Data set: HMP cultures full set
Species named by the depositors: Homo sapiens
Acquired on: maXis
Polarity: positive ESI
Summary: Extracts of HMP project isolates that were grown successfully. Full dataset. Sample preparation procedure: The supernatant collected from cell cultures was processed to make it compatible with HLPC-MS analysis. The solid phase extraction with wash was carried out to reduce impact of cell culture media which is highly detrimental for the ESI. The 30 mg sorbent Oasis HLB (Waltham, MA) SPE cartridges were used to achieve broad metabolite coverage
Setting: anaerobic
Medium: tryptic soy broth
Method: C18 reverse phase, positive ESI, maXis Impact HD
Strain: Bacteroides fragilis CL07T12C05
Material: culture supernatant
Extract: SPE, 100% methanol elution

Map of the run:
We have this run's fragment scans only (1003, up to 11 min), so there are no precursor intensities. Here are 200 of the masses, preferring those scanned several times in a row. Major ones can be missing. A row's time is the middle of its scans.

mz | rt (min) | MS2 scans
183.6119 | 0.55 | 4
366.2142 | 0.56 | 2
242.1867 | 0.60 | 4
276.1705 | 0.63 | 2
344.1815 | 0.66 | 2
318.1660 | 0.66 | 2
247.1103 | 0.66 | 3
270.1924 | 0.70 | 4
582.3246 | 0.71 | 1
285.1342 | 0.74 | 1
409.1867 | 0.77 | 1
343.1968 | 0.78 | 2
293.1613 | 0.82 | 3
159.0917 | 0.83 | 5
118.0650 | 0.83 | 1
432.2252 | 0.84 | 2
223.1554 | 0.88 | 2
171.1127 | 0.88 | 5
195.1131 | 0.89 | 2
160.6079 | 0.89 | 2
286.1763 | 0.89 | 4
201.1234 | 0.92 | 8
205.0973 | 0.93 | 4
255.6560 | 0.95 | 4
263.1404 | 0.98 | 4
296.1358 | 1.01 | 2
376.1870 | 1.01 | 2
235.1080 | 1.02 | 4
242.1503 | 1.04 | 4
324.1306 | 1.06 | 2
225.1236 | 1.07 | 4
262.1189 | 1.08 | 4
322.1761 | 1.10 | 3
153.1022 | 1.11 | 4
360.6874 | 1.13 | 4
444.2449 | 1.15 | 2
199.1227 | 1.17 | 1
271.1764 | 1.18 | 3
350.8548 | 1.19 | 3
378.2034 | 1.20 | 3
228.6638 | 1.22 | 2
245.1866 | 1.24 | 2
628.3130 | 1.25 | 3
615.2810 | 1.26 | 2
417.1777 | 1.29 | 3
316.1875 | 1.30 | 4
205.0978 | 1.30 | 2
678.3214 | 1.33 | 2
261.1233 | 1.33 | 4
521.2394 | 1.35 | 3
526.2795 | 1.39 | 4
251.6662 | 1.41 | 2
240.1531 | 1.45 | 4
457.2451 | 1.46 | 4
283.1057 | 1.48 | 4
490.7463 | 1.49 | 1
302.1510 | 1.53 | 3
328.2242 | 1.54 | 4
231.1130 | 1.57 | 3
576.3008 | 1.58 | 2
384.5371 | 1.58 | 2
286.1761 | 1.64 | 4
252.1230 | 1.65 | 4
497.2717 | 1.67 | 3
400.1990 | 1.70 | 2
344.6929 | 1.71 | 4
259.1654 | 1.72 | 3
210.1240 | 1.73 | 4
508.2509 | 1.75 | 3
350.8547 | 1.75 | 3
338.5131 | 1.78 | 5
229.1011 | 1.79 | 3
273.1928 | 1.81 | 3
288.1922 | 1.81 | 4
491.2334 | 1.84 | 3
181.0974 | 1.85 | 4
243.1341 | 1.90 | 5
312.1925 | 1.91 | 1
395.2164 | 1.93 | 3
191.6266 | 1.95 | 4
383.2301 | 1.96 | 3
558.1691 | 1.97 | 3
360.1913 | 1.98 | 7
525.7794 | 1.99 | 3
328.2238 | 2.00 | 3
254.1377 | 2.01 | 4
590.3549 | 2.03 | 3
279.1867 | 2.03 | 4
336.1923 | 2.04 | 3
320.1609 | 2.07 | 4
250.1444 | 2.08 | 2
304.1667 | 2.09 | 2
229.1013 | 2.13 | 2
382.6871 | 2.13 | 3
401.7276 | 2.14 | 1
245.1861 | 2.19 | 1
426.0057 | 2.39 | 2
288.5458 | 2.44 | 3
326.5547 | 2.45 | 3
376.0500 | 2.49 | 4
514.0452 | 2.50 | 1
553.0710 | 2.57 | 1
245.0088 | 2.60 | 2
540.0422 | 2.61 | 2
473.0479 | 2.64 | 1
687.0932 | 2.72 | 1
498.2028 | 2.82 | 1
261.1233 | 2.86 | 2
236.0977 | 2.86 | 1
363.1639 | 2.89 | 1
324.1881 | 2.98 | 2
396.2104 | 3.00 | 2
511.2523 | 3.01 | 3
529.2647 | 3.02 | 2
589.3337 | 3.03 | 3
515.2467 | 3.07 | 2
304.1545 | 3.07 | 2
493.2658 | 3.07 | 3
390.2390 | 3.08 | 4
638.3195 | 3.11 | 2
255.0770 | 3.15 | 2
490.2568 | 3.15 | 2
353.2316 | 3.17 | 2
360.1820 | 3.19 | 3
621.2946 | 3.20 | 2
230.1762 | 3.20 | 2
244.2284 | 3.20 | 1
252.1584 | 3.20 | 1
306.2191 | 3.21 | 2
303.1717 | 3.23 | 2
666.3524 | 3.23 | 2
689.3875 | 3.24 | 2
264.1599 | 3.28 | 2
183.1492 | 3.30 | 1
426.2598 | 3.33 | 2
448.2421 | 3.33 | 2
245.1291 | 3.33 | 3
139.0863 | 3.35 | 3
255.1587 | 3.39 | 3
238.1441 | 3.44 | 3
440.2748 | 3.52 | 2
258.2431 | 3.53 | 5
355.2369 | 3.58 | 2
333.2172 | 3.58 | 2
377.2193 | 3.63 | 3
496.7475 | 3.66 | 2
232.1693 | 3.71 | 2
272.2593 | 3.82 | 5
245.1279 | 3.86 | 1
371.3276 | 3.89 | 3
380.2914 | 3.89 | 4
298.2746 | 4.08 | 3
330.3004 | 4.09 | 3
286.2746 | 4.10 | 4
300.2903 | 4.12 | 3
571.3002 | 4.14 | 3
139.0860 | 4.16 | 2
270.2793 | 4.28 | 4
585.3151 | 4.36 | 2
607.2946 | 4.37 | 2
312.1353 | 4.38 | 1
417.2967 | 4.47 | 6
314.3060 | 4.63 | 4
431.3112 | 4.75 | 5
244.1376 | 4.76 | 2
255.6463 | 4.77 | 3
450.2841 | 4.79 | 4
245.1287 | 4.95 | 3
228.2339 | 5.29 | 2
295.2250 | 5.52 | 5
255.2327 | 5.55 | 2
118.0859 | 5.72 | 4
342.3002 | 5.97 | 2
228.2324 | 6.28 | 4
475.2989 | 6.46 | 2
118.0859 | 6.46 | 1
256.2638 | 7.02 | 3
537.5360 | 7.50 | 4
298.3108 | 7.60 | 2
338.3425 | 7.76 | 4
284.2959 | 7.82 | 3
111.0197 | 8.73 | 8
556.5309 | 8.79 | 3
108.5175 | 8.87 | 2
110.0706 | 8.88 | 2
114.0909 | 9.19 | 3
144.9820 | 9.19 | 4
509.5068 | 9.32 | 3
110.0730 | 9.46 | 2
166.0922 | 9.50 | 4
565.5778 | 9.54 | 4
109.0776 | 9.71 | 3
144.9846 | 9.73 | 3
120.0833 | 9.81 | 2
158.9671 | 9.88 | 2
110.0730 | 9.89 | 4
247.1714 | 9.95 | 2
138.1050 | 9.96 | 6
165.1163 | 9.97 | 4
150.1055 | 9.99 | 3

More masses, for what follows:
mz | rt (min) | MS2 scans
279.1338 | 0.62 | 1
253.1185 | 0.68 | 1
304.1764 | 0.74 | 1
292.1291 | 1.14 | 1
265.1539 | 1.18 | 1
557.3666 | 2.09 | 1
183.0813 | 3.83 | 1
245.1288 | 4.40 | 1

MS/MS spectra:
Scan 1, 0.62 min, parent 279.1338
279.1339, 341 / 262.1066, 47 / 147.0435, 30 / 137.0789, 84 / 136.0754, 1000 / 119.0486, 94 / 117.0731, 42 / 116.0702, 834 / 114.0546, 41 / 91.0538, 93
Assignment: Level 2: tyrosyl-proline | C14H18N2O4 | [M+H]+ | NC(Cc1ccc(O)cc1)C(=O)N1CCCC1C(=O)O.
Peak formulas, by exact mass:
- 91.0538 C7H7+ benzyl/tropylium
- 114.0546 C5H8NO2+ (piece *N1CCCC1C(=O)O)
- 116.0702 C5H10NO2+ (piece *N1CCCC1C(=O)O)
- 119.0486 C8H7O+
- 136.0754 C8H10NO+ tyrosine immonium
- 147.0435 C9H7O2+
- 262.1066 C14H16NO4+
- 279.1339 C14H19N2O4+ precursor

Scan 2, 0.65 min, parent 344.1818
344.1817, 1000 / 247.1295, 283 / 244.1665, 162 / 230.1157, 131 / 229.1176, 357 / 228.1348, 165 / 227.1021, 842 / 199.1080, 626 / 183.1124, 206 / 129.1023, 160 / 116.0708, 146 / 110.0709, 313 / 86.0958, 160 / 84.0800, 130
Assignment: Tentatively Pro-Glu-Val, CC(C)C(NC(=O)C(CCC(=O)O)NC(=O)C1CCCN1)C(=O)O or a related isomer (C15H25N3O6, [M+H]+). Confidence 0.61.
Peak formulas, by exact mass:
- 84.0800 C5H10N+
- 86.0958 C5H12N+
- 110.0709 C5H8N3+
- 116.0708 C5H10NO2+
- 129.1023 C6H13N2O+
- 183.1124 C9H15N2O2+
- 199.1080 C9H15N2O3+
- 227.1021 C10H15N2O4+
- 228.1348 C10H18N3O3+
- 229.1176 C10H17N2O4+
- 230.1157 C14H16NO2+
- 247.1295 C10H19N2O5+
- 344.1817 C15H26N3O6+ precursor

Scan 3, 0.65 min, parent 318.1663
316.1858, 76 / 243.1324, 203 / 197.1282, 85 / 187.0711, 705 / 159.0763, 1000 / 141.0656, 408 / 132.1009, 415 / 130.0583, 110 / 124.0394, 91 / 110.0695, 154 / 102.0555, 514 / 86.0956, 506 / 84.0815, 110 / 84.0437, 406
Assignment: Tentatively Gly-Glu-Leu, CC(C)CC(NC(=O)C(CCC(=O)O)NC(=O)CN)C(=O)O or a related isomer (C13H23N3O6, [M+H]+). Confidence 0.51.
Peak formulas, by exact mass:
- 84.0437 C4H6NO+
- 84.0815 C5H10N+
- 86.0956 C5H12N+
- 102.0555 C4H8NO2+
- 124.0394 C6H6NO2+
- 132.1009 C6H14NO2+
- 141.0656 C6H9N2O2+
- 159.0763 C6H11N2O3+
- 187.0711 C7H11N2O4+
- 197.1282 C10H17N2O2+
- 243.1324 C11H19N2O4+
Candidates for C13H23N3O6 [M+H]+, with the chance of each:
- Gly-Glu-Leu, CC(C)CC(NC(=O)C(CCC(=O)O)NC(=O)CN)C(=O)O, p=0.33
- Gly-Glu-Ile, CCC(C)C(NC(=O)C(CCC(=O)O)NC(=O)CN)C(=O)O, p=0.09
- other, p=0.58

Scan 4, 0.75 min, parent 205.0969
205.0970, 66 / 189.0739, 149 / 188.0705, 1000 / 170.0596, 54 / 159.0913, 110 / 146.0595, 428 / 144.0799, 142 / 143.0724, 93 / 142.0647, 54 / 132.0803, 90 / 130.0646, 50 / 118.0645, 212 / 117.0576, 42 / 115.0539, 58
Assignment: Level 2: Tryptophan | C11H12N2O2 | [M+H]+ | NC(Cc1c[nH]c2ccccc12)C(=O)O Alternative with the same formula: O=C(O)CNCc1c[nH]c2ccccc12.
Peak formulas, by exact mass:
- 115.0539 C9H7+
- 118.0645 C8H8N+
- 130.0646 C9H8N+
- 132.0803 C9H10N+
- 142.0647 C10H8N+
- 144.0799 C10H10N+
- 146.0595 C9H8NO+
- 159.0913 C10H11N2+
- 170.0596 C11H8NO+
- 188.0705 C11H10NO2+
- 205.0970 C11H13N2O2+ precursor

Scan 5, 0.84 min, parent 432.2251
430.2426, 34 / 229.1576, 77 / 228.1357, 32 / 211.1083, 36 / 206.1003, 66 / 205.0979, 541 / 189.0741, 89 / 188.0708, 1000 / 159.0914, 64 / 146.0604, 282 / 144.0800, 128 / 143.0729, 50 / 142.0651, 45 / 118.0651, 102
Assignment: Tentatively CC(C)CC(NC(=O)C(N)CC(N)=O)C(=O)NC(Cc1c[nH]c2ccccc12)C(=O)O or a related isomer (C21H29N5O5, [M+H]+). Confidence 0.52.
Peak formulas, by exact mass:
- 118.0651 C8H8N+
- 142.0651 C10H8N+
- 144.0800 C10H10N+
- 146.0604 C9H8NO+
- 159.0914 C10H11N2+
- 188.0708 C11H10NO2+
- 205.0979 C11H13N2O2+
- 229.1576 C16H21O+
Candidates for C21H29N5O5 [M+H]+, with the chance of each:
- CC(C)CC(NC(=O)C(N)CC(N)=O)C(=O)NC(Cc1c[nH]c2ccccc12)C(=O)O, p=0.23
- CCC(C)C(NC(=O)C(N)CC(N)=O)C(=O)NC(Cc1c[nH]c2ccccc12)C(=O)O, p=0.07
- other, p=0.70

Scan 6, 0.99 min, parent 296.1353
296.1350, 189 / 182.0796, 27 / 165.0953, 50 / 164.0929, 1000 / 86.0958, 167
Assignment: C12H17N5O4, [M+H]+: N6,N6-Dimethyladenosine or an isomer (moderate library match). CN(C)c1ncnc2c1ncn2C1OC(CO)C(O)C1O.
Peak formulas, by exact mass:
- 164.0929 C7H10N5+
- 296.1350 C12H18N5O4+ precursor

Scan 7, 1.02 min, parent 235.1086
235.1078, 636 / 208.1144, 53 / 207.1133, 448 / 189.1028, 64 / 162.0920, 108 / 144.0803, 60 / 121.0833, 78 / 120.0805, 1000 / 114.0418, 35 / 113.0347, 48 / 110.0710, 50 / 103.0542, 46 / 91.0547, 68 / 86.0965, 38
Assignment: Likely CYCLO(-PHE-SER), O=C1NC(Cc2ccccc2)C(=O)NC1CO or a close isomer (C12H14N2O3, [M+H]+). Confidence 0.73.
Peak formulas, by exact mass:
- 91.0547 C7H7+
- 103.0542 C8H7+
- 113.0347 C4H5N2O2+
- 120.0805 C8H10N+
- 144.0803 C10H10N+
- 162.0920 C10H12NO+
- 189.1028 C11H13N2O+
- 207.1133 C11H15N2O2+
- 235.1078 C12H15N2O3+ precursor

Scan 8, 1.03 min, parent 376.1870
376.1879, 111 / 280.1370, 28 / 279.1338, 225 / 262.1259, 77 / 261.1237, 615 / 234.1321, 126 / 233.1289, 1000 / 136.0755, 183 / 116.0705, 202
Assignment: Likely Pro-Tyr-Pro, O=C(NC(Cc1ccc(O)cc1)C(=O)N1CCCC1C(=O)O)C1CCCN1 or a close isomer (C19H25N3O5, [M+H]+). Confidence 0.74.
Peak formulas, by exact mass:
- 116.0705 C5H10NO2+
- 136.0755 C8H10NO+
- 233.1289 C13H17N2O2+
- 261.1237 C14H17N2O3+
- 279.1338 C14H19N2O4+
- 376.1879 C19H26N3O5+ precursor

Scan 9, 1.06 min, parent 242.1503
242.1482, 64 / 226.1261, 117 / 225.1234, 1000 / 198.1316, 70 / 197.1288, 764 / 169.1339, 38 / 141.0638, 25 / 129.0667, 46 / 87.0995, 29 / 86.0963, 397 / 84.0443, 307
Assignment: Tentatively CC(C)CC1NC(=O)C(CCC(N)=O)NC1=O or a related isomer (C11H19N3O3, [M+H]+). Confidence 0.63.
Peak formulas, by exact mass:
- 84.0443 C4H6NO+
- 86.0963 C5H12N+
- 129.0667 C5H9N2O2+
- 197.1288 C10H17N2O2+
- 225.1234 C11H17N2O3+
- 242.1482 C11H20N3O3+ precursor

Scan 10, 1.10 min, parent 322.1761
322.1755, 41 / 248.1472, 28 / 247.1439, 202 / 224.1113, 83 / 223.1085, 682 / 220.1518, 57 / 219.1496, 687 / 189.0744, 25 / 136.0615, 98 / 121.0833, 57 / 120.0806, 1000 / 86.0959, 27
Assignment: Likely Val-Phe-Gly, CC(C)C(N)C(=O)NC(Cc1ccccc1)C(=O)NCC(=O)O or a close isomer (C16H23N3O4, [M+H]+). Confidence 0.79. Likely class: Polypeptides.
Peak formulas, by exact mass:
- 120.0806 C8H10N+
- 219.1496 C13H19N2O+
- 223.1085 C11H15N2O3+
- 247.1439 C14H19N2O2+

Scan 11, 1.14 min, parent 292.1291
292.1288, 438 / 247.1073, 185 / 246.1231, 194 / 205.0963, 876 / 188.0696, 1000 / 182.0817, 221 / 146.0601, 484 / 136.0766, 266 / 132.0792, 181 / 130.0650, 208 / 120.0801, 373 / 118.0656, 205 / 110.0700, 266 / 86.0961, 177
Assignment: Likely NC(CO)C(=O)NC(Cc1c[nH]c2ccccc12)C(=O)O or a close isomer (C14H17N3O4, [M+H]+). Confidence 0.72.
Peak formulas, by exact mass:
- 86.0961 C5H12N+
- 110.0700 C5H8N3+
- 118.0656 C8H8N+
- 120.0801 C8H10N+
- 130.0650 C9H8N+
- 136.0766 C8H10NO+
- 146.0601 C9H8NO+
- 182.0817 C9H12NO3+
- 188.0696 C11H10NO2+
- 205.0963 C11H13N2O2+
- 246.1231 C13H16N3O2+
- 247.1073 C13H15N2O3+
- 292.1288 C14H18N3O4+ precursor

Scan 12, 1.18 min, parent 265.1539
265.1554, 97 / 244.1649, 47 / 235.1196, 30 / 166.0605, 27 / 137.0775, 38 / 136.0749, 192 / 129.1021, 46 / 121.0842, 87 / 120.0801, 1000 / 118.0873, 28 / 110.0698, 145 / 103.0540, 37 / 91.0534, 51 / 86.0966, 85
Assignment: Likely Phenylalanylvaline, CC(C)C(NC(=O)C(N)Cc1ccccc1)C(=O)O or a close isomer (C14H20N2O3, [M+H]+). Confidence 0.88.
Peak formulas, by exact mass:
- 86.0966 C5H12N+
- 91.0534 C7H7+
- 120.0801 C8H10N+
- 129.1021 C6H13N2O+
- 136.0749 C8H10NO+
- 265.1554 C14H21N2O3+ precursor

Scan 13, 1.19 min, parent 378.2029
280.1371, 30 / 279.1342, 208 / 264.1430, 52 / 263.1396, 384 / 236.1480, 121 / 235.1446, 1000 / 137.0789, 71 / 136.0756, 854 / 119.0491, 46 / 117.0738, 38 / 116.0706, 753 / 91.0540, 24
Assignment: Likely Tyr-Val-Pro, CC(C)C(NC(=O)C(N)Cc1ccc(O)cc1)C(=O)N1CCCC1C(=O)O or a close isomer (C19H27N3O5, [M+H]+). Confidence 0.70.
Peak formulas, by exact mass:
- 116.0706 C5H10NO2+
- 119.0491 C8H7O+
- 136.0756 C8H10NO+
- 235.1446 C13H19N2O2+
- 263.1396 C14H19N2O3+
- 279.1342 C14H19N2O4+

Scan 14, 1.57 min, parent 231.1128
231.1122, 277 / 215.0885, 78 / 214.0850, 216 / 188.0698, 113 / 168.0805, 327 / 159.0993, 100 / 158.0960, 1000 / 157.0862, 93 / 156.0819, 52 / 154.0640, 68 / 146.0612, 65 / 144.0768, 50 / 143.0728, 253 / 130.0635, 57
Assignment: C13H14N2O2, [M+H]+: Tetrahydroharman-3-carboxylic acid or an isomer (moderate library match). CC1NC(C(=O)O)Cc2c1[nH]c1ccccc21.
Peak formulas, by exact mass:
- 143.0728 C10H9N+•
- 154.0640 C11H8N+
- 158.0960 C11H12N+
- 168.0805 C12H10N+
- 188.0698 C11H10NO2+
- 214.0850 C13H12NO2+
- 231.1122 C13H15N2O2+ precursor

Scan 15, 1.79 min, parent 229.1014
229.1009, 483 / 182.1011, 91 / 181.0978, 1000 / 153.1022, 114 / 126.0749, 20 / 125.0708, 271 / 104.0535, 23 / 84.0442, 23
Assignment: Tentatively cyclo(methionylpropyl), CSCCC1NC(=O)C2CCCN2C1=O or a related isomer (C10H16N2O2S, [M+H]+). Confidence 0.60.
Peak formulas, by exact mass:
- 125.0708 C6H9N2O+
- 153.1022 C8H13N2O+
- 181.0978 C9H13N2O2+
- 229.1009 C10H17N2O2S+ precursor

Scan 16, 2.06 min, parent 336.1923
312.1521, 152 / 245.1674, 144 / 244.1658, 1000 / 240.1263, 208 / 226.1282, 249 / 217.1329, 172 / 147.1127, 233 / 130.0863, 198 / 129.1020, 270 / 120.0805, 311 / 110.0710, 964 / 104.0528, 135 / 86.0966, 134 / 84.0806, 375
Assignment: Tentatively Leu-Phe-Gly, CC(C)CC(N)C(=O)NC(Cc1ccccc1)C(=O)NCC(=O)O or a related isomer (C17H25N3O4, [M+H]+). This scan alone may not settle the call. Confidence 0.51.
Peak formulas, by exact mass:
- 84.0806 C5H10N+
- 86.0966 C5H12N+
- 110.0710 C5H8N3+
- 120.0805 C8H10N+
- 129.1020 C6H13N2O+
- 130.0863 C6H12NO2+
- 147.1127 C6H15N2O2+
- 217.1329 C13H17N2O+
- 240.1263 C15H16N2O+•
- 244.1658 C11H22N3O3+
Candidates for C17H25N3O4 [M+H]+, with the chance of each:
- Leu-Phe-Gly, CC(C)CC(N)C(=O)NC(Cc1ccccc1)C(=O)NCC(=O)O, p=0.31
- Ile-Phe-Gly, CCC(C)C(N)C(=O)NC(Cc1ccccc1)C(=O)NCC(=O)O, p=0.05
- other, p=0.64

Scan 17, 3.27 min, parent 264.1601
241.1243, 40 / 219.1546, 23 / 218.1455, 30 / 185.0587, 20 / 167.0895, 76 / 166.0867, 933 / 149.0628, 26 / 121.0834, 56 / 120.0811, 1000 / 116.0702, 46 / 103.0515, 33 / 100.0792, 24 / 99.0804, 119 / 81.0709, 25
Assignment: [M+H]+ of Phe-C6:0 (C15H21NO3); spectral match. CCCCCC(=O)NC(Cc1ccccc1)C(=O)O.
Peak formulas, by exact mass:
- 99.0804 C6H11O+ (piece *C(=O)CCCCC)
- 120.0811 C8H10N+ phenylalanine immonium
- 166.0867 C9H12NO2+ (piece *NC(Cc1ccccc1)C(=O)O)

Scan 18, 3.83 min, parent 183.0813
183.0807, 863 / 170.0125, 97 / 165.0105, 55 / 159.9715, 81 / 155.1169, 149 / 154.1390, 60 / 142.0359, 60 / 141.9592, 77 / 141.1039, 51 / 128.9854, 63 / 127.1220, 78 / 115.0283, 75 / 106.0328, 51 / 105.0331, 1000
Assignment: Likely Benzophenone, O=C(c1ccccc1)c1ccccc1 (C13H10O, [M+H]+). This scan alone may not settle the call. Confidence 0.86.
Peak formulas, by exact mass:
- 105.0331 C7H5O+ benzoyl
- 183.0807 C13H11O+ precursor
Candidates for C13H10O [M+H]+, with the chance of each:
- Benzophenone, O=C(c1ccccc1)c1ccccc1, p=0.86
- other, p=0.14

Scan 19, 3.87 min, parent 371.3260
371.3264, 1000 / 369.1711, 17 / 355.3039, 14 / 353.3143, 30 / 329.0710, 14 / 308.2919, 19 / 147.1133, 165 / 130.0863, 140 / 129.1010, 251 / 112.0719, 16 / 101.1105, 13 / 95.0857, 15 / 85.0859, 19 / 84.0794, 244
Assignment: [M+H]+ of C21H42N2O3; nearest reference CCCCCCCCCCCCCCC(=O)NC(CCCCN)C(=O)O, or a close isomer. The spectrum does not place double bonds or branches.
Peak formulas, by exact mass:
- 84.0794 C5H10N+
- 95.0857 C7H11+
- 129.1010 C6H13N2O+
- 130.0863 C6H12NO2+
- 147.1133 C6H15N2O2+
- 308.2919 C20H38NO+
- 353.3143 C21H41N2O2+
- 371.3264 C21H43N2O3+ precursor

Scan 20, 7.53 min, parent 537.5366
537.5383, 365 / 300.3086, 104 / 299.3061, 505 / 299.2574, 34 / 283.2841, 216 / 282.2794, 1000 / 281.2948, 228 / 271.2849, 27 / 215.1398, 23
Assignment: Tentatively N-[2-(hexadecanoylamino)ethyl]hexadecanamide, CCCCCCCCCCCCCCCC(=O)NCCNC(=O)CCCCCCCCCCCCCCC or a related isomer (C34H68N2O2, [M+H]+). Confidence 0.68.
Peak formulas, by exact mass:
- 281.2948 C18H37N2+
- 282.2794 C18H36NO+
- 299.3061 C18H39N2O+
- 537.5383 C34H69N2O2+ precursor

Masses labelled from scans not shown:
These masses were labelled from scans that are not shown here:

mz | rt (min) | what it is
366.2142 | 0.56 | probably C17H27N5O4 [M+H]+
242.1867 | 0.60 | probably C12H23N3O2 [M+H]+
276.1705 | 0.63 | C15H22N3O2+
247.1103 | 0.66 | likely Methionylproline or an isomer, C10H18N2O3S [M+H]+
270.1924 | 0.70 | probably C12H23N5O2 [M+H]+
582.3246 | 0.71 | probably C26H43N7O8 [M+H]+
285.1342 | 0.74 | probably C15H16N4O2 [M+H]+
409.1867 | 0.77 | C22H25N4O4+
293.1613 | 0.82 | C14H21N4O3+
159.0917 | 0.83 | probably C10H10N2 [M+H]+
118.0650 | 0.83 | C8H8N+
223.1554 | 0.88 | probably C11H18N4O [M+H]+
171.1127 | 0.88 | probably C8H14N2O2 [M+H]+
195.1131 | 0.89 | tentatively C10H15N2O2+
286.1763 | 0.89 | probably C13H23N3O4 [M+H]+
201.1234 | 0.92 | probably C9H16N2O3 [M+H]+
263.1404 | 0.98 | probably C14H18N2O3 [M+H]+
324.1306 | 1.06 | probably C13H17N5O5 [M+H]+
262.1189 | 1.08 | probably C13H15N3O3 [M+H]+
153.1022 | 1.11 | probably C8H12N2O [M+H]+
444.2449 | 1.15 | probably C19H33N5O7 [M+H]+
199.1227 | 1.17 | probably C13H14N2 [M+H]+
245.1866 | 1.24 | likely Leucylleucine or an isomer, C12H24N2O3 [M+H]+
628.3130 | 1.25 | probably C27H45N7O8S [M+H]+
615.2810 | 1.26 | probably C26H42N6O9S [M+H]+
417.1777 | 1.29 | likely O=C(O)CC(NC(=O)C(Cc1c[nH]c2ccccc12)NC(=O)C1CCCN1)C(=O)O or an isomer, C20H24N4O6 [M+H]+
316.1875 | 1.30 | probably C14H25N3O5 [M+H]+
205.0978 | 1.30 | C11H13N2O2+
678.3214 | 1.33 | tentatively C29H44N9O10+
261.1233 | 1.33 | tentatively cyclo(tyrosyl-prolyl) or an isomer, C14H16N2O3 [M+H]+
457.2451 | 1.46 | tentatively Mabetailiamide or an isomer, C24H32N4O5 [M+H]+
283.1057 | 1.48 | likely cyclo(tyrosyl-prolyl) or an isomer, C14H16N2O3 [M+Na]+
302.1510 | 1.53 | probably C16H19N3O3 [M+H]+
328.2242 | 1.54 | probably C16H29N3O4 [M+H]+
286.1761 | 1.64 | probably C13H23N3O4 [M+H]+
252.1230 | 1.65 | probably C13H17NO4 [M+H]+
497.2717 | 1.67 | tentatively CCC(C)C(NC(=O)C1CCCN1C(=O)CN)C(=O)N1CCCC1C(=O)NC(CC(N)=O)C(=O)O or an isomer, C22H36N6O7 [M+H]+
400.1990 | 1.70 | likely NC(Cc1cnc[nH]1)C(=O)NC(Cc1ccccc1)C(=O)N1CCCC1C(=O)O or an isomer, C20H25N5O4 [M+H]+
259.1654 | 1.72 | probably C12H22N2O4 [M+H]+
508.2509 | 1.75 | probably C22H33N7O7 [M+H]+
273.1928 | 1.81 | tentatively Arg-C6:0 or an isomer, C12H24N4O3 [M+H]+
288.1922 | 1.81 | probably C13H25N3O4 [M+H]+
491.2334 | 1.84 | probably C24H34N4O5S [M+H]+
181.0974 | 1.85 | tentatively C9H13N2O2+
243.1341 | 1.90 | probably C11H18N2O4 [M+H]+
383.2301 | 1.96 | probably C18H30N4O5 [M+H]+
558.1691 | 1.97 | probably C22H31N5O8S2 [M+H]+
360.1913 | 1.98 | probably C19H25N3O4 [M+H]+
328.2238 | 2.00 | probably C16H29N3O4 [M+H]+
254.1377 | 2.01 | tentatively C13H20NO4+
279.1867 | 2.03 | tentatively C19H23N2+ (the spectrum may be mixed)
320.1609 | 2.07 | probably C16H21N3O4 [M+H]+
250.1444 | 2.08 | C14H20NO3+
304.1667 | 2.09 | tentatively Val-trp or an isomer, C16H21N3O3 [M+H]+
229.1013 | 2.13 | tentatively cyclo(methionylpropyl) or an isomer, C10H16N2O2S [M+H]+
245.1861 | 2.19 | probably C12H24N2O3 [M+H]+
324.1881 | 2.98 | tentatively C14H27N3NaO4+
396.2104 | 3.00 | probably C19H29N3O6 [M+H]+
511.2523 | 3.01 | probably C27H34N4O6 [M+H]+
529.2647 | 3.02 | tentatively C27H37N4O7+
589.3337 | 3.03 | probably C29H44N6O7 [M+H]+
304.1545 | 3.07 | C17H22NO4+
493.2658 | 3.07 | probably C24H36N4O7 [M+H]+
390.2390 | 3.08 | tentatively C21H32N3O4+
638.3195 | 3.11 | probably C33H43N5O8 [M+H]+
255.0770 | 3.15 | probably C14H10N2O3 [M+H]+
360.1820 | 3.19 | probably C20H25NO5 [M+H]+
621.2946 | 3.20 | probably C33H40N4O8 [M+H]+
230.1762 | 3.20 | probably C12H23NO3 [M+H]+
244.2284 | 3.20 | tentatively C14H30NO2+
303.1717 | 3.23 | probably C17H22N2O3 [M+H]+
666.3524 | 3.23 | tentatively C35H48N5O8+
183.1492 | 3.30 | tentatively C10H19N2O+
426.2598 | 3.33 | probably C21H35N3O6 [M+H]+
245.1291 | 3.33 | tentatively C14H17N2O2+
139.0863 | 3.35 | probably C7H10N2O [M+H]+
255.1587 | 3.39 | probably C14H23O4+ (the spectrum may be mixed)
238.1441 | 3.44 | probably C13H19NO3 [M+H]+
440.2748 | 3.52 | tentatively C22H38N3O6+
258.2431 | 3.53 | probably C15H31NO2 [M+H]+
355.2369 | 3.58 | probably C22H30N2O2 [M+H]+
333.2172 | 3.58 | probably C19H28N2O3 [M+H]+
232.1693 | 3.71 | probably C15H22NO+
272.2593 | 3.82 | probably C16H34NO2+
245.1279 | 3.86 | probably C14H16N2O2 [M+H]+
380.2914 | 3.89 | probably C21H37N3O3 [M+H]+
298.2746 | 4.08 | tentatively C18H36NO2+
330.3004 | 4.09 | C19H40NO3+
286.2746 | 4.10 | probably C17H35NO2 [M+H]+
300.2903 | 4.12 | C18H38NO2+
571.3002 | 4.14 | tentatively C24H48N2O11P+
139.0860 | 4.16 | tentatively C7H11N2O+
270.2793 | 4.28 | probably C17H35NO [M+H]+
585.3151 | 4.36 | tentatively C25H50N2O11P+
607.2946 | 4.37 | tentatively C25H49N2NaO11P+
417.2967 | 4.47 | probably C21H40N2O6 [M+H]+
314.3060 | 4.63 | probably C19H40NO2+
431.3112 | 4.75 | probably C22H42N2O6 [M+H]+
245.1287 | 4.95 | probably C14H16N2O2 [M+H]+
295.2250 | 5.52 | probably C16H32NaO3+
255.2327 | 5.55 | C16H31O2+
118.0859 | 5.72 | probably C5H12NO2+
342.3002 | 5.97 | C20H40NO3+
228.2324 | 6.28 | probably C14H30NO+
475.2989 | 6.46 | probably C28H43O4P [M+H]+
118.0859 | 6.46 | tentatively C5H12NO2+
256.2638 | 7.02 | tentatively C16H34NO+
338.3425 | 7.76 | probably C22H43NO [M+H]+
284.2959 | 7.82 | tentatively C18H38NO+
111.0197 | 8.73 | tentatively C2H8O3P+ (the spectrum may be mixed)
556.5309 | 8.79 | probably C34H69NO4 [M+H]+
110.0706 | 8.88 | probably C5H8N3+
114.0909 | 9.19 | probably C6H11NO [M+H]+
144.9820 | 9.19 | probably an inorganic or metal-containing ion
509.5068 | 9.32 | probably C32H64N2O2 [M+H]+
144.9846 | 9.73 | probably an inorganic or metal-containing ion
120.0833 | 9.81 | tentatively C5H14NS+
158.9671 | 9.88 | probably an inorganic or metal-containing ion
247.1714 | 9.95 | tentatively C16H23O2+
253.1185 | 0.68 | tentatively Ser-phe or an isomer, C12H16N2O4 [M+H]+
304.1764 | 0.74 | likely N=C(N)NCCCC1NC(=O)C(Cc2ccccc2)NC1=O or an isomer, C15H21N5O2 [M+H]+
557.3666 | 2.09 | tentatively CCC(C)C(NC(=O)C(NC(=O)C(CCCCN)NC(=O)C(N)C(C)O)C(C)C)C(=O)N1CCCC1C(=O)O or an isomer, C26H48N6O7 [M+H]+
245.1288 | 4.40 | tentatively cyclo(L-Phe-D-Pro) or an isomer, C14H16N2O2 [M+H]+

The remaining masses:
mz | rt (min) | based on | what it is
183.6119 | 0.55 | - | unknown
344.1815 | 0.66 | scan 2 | tentatively Pro-Glu-Val or an isomer, C15H25N3O6 [M+H]+
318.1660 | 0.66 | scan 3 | tentatively Gly-Glu-Leu or an isomer, C13H23N3O6 [M+H]+
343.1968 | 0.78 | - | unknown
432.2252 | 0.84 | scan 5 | tentatively CC(C)CC(NC(=O)C(N)CC(N)=O)C(=O)NC(Cc1c[nH]c2ccccc12)C(=O)O or an isomer, C21H29N5O5 [M+H]+
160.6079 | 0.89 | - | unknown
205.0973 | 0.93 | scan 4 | putatively Tryptophan or an isomer, C11H12N2O2 [M+H]+
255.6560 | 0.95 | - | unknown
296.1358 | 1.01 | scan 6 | tentatively N6,N6-Dimethyladenosine or an isomer, C12H17N5O4 [M+H]+
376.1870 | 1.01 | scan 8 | likely Pro-Tyr-Pro or an isomer, C19H25N3O5 [M+H]+
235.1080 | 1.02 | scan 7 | likely CYCLO(-PHE-SER) or an isomer, C12H14N2O3 [M+H]+
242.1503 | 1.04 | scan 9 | tentatively CC(C)CC1NC(=O)C(CCC(N)=O)NC1=O or an isomer, C11H19N3O3 [M+H]+
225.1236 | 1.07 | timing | probably [M+H-NH3]+ of the molecule that gives 242.1503 (tentatively CC(C)CC1NC(=O)C(CCC(N)=O)NC1=O or an isomer)
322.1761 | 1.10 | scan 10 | likely Val-Phe-Gly or an isomer, C16H23N3O4 [M+H]+
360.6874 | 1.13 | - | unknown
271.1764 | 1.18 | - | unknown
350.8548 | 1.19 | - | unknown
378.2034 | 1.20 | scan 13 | likely Tyr-Val-Pro or an isomer, C19H27N3O5 [M+H]+
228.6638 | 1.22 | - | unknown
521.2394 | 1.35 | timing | probably [2M+H]+ of the molecule that gives 261.1233 (tentatively cyclo(tyrosyl-prolyl) or an isomer)
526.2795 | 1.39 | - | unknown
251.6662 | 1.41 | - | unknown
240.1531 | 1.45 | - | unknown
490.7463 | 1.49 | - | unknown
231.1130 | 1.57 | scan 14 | tentatively Tetrahydroharman-3-carboxylic acid or an isomer, C13H14N2O2 [M+H]+
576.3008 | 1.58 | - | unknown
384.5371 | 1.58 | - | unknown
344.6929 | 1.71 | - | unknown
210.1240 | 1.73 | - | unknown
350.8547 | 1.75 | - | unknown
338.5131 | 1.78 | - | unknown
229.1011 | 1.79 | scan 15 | tentatively cyclo(methionylpropyl) or an isomer, C10H16N2O2S [M+H]+
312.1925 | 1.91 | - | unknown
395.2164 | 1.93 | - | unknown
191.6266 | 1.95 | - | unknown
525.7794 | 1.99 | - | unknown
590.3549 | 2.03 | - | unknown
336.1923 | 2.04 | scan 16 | tentatively Leu-Phe-Gly or an isomer, C17H25N3O4 [M+H]+
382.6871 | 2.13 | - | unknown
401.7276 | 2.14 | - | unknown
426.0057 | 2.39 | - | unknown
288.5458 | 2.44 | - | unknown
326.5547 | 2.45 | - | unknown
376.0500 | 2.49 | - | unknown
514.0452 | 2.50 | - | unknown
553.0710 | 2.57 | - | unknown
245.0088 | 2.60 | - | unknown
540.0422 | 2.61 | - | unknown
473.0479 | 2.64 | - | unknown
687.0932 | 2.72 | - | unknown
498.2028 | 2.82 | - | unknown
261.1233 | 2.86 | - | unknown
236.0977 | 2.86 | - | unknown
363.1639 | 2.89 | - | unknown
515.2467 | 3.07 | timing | probably [M+Na]+ of the molecule that gives 493.2658 (C24H36N4O7)
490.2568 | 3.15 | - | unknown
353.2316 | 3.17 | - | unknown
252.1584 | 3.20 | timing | probably [M+Na]+ of the molecule that gives 230.1762 (C12H23NO3)
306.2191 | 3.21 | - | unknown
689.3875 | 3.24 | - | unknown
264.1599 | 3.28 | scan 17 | putatively Phe-C6:0, C15H21NO3 [M+H]+
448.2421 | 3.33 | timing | probably [M+Na]+ of the molecule that gives 426.2598 (C21H35N3O6)
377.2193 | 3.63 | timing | probably [M+Na]+ of the molecule that gives 355.2369 (C22H30N2O2)
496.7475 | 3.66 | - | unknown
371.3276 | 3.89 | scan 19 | tentatively CCCCCCCCCCCCCCC(=O)NC(CCCCN)C(=O)O or an isomer, C21H42N2O3 [M+H]+
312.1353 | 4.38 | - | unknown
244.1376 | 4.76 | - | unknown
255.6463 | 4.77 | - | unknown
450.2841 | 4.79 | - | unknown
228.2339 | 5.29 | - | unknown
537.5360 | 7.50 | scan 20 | tentatively N-[2-(hexadecanoylamino)ethyl]hexadecanamide or an isomer, C34H68N2O2 [M+H]+, usually a lab contaminant
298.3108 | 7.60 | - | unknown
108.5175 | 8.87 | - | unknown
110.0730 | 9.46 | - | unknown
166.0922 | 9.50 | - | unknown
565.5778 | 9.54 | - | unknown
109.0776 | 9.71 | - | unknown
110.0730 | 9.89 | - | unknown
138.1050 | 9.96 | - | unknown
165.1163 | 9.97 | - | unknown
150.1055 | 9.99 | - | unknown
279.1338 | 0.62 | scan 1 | putatively tyrosyl-proline, C14H18N2O4 [M+H]+
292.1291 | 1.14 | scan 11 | likely NC(CO)C(=O)NC(Cc1c[nH]c2ccccc12)C(=O)O or an isomer, C14H17N3O4 [M+H]+
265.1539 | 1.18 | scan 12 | likely Phenylalanylvaline or an isomer, C14H20N2O3 [M+H]+
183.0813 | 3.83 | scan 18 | likely Benzophenone, C13H10O [M+H]+, usually a lab contaminant

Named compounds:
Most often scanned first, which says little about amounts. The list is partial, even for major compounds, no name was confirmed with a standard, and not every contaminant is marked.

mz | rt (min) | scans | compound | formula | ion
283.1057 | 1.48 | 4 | likely cyclo(tyrosyl-prolyl) or an isomer | C14H16N2O3 | [M+Na]+
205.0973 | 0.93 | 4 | putatively Tryptophan or an isomer | C11H12N2O2 | [M+H]+
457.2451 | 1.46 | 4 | tentatively Mabetailiamide or an isomer | C24H32N4O5 | [M+H]+
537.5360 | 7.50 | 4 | tentatively N-[2-(hexadecanoylamino)ethyl]hexadecanamide or an isomer, usually a lab contaminant | C34H68N2O2 | [M+H]+
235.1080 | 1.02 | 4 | likely CYCLO(-PHE-SER) or an isomer | C12H14N2O3 | [M+H]+
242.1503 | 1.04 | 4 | tentatively CC(C)CC1NC(=O)C(CCC(N)=O)NC1=O or an isomer | C11H19N3O3 | [M+H]+
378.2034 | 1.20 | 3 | likely Tyr-Val-Pro or an isomer | C19H27N3O5 | [M+H]+
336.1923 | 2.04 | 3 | tentatively Leu-Phe-Gly or an isomer | C17H25N3O4 | [M+H]+
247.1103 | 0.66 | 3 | likely Methionylproline or an isomer | C10H18N2O3S | [M+H]+
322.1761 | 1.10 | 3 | likely Val-Phe-Gly or an isomer | C16H23N3O4 | [M+H]+
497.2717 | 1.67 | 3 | tentatively CCC(C)C(NC(=O)C1CCCN1C(=O)CN)C(=O)N1CCCC1C(=O)NC(CC(N)=O)C(=O)O or an isomer | C22H36N6O7 | [M+H]+
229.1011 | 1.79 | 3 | tentatively cyclo(methionylpropyl) or an isomer | C10H16N2O2S | [M+H]+
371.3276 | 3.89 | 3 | tentatively CCCCCCCCCCCCCCC(=O)NC(CCCCN)C(=O)O or an isomer | C21H42N2O3 | [M+H]+
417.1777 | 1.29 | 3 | likely O=C(O)CC(NC(=O)C(Cc1c[nH]c2ccccc12)NC(=O)C1CCCN1)C(=O)O or an isomer | C20H24N4O6 | [M+H]+
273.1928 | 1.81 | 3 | tentatively Arg-C6:0 or an isomer | C12H24N4O3 | [M+H]+
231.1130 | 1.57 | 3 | tentatively Tetrahydroharman-3-carboxylic acid or an isomer | C13H14N2O2 | [M+H]+
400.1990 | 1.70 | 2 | likely NC(Cc1cnc[nH]1)C(=O)NC(Cc1ccccc1)C(=O)N1CCCC1C(=O)O or an isomer | C20H25N5O4 | [M+H]+
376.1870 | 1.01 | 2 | likely Pro-Tyr-Pro or an isomer | C19H25N3O5 | [M+H]+
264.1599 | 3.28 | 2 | putatively Phe-C6:0 | C15H21NO3 | [M+H]+
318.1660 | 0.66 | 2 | tentatively Gly-Glu-Leu or an isomer | C13H23N3O6 | [M+H]+
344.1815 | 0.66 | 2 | tentatively Pro-Glu-Val or an isomer | C15H25N3O6 | [M+H]+
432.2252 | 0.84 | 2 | tentatively CC(C)CC(NC(=O)C(N)CC(N)=O)C(=O)NC(Cc1c[nH]c2ccccc12)C(=O)O or an isomer | C21H29N5O5 | [M+H]+
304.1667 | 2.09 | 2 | tentatively Val-trp or an isomer | C16H21N3O3 | [M+H]+
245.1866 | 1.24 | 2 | likely Leucylleucine or an isomer | C12H24N2O3 | [M+H]+
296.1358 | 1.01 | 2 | tentatively N6,N6-Dimethyladenosine or an isomer | C12H17N5O4 | [M+H]+
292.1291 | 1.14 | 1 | likely NC(CO)C(=O)NC(Cc1c[nH]c2ccccc12)C(=O)O or an isomer | C14H17N3O4 | [M+H]+
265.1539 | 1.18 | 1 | likely Phenylalanylvaline or an isomer | C14H20N2O3 | [M+H]+
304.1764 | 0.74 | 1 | likely N=C(N)NCCCC1NC(=O)C(Cc2ccccc2)NC1=O or an isomer | C15H21N5O2 | [M+H]+
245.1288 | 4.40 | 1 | tentatively cyclo(L-Phe-D-Pro) or an isomer | C14H16N2O2 | [M+H]+
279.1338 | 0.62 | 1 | putatively tyrosyl-proline | C14H18N2O4 | [M+H]+
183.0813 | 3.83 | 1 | likely Benzophenone, usually a lab contaminant | C13H10O | [M+H]+
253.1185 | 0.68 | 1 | tentatively Ser-phe or an isomer | C12H16N2O4 | [M+H]+
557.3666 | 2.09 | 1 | tentatively CCC(C)C(NC(=O)C(NC(=O)C(CCCCN)NC(=O)C(N)C(C)O)C(C)C)C(=O)N1CCCC1C(=O)O or an isomer | C26H48N6O7 | [M+H]+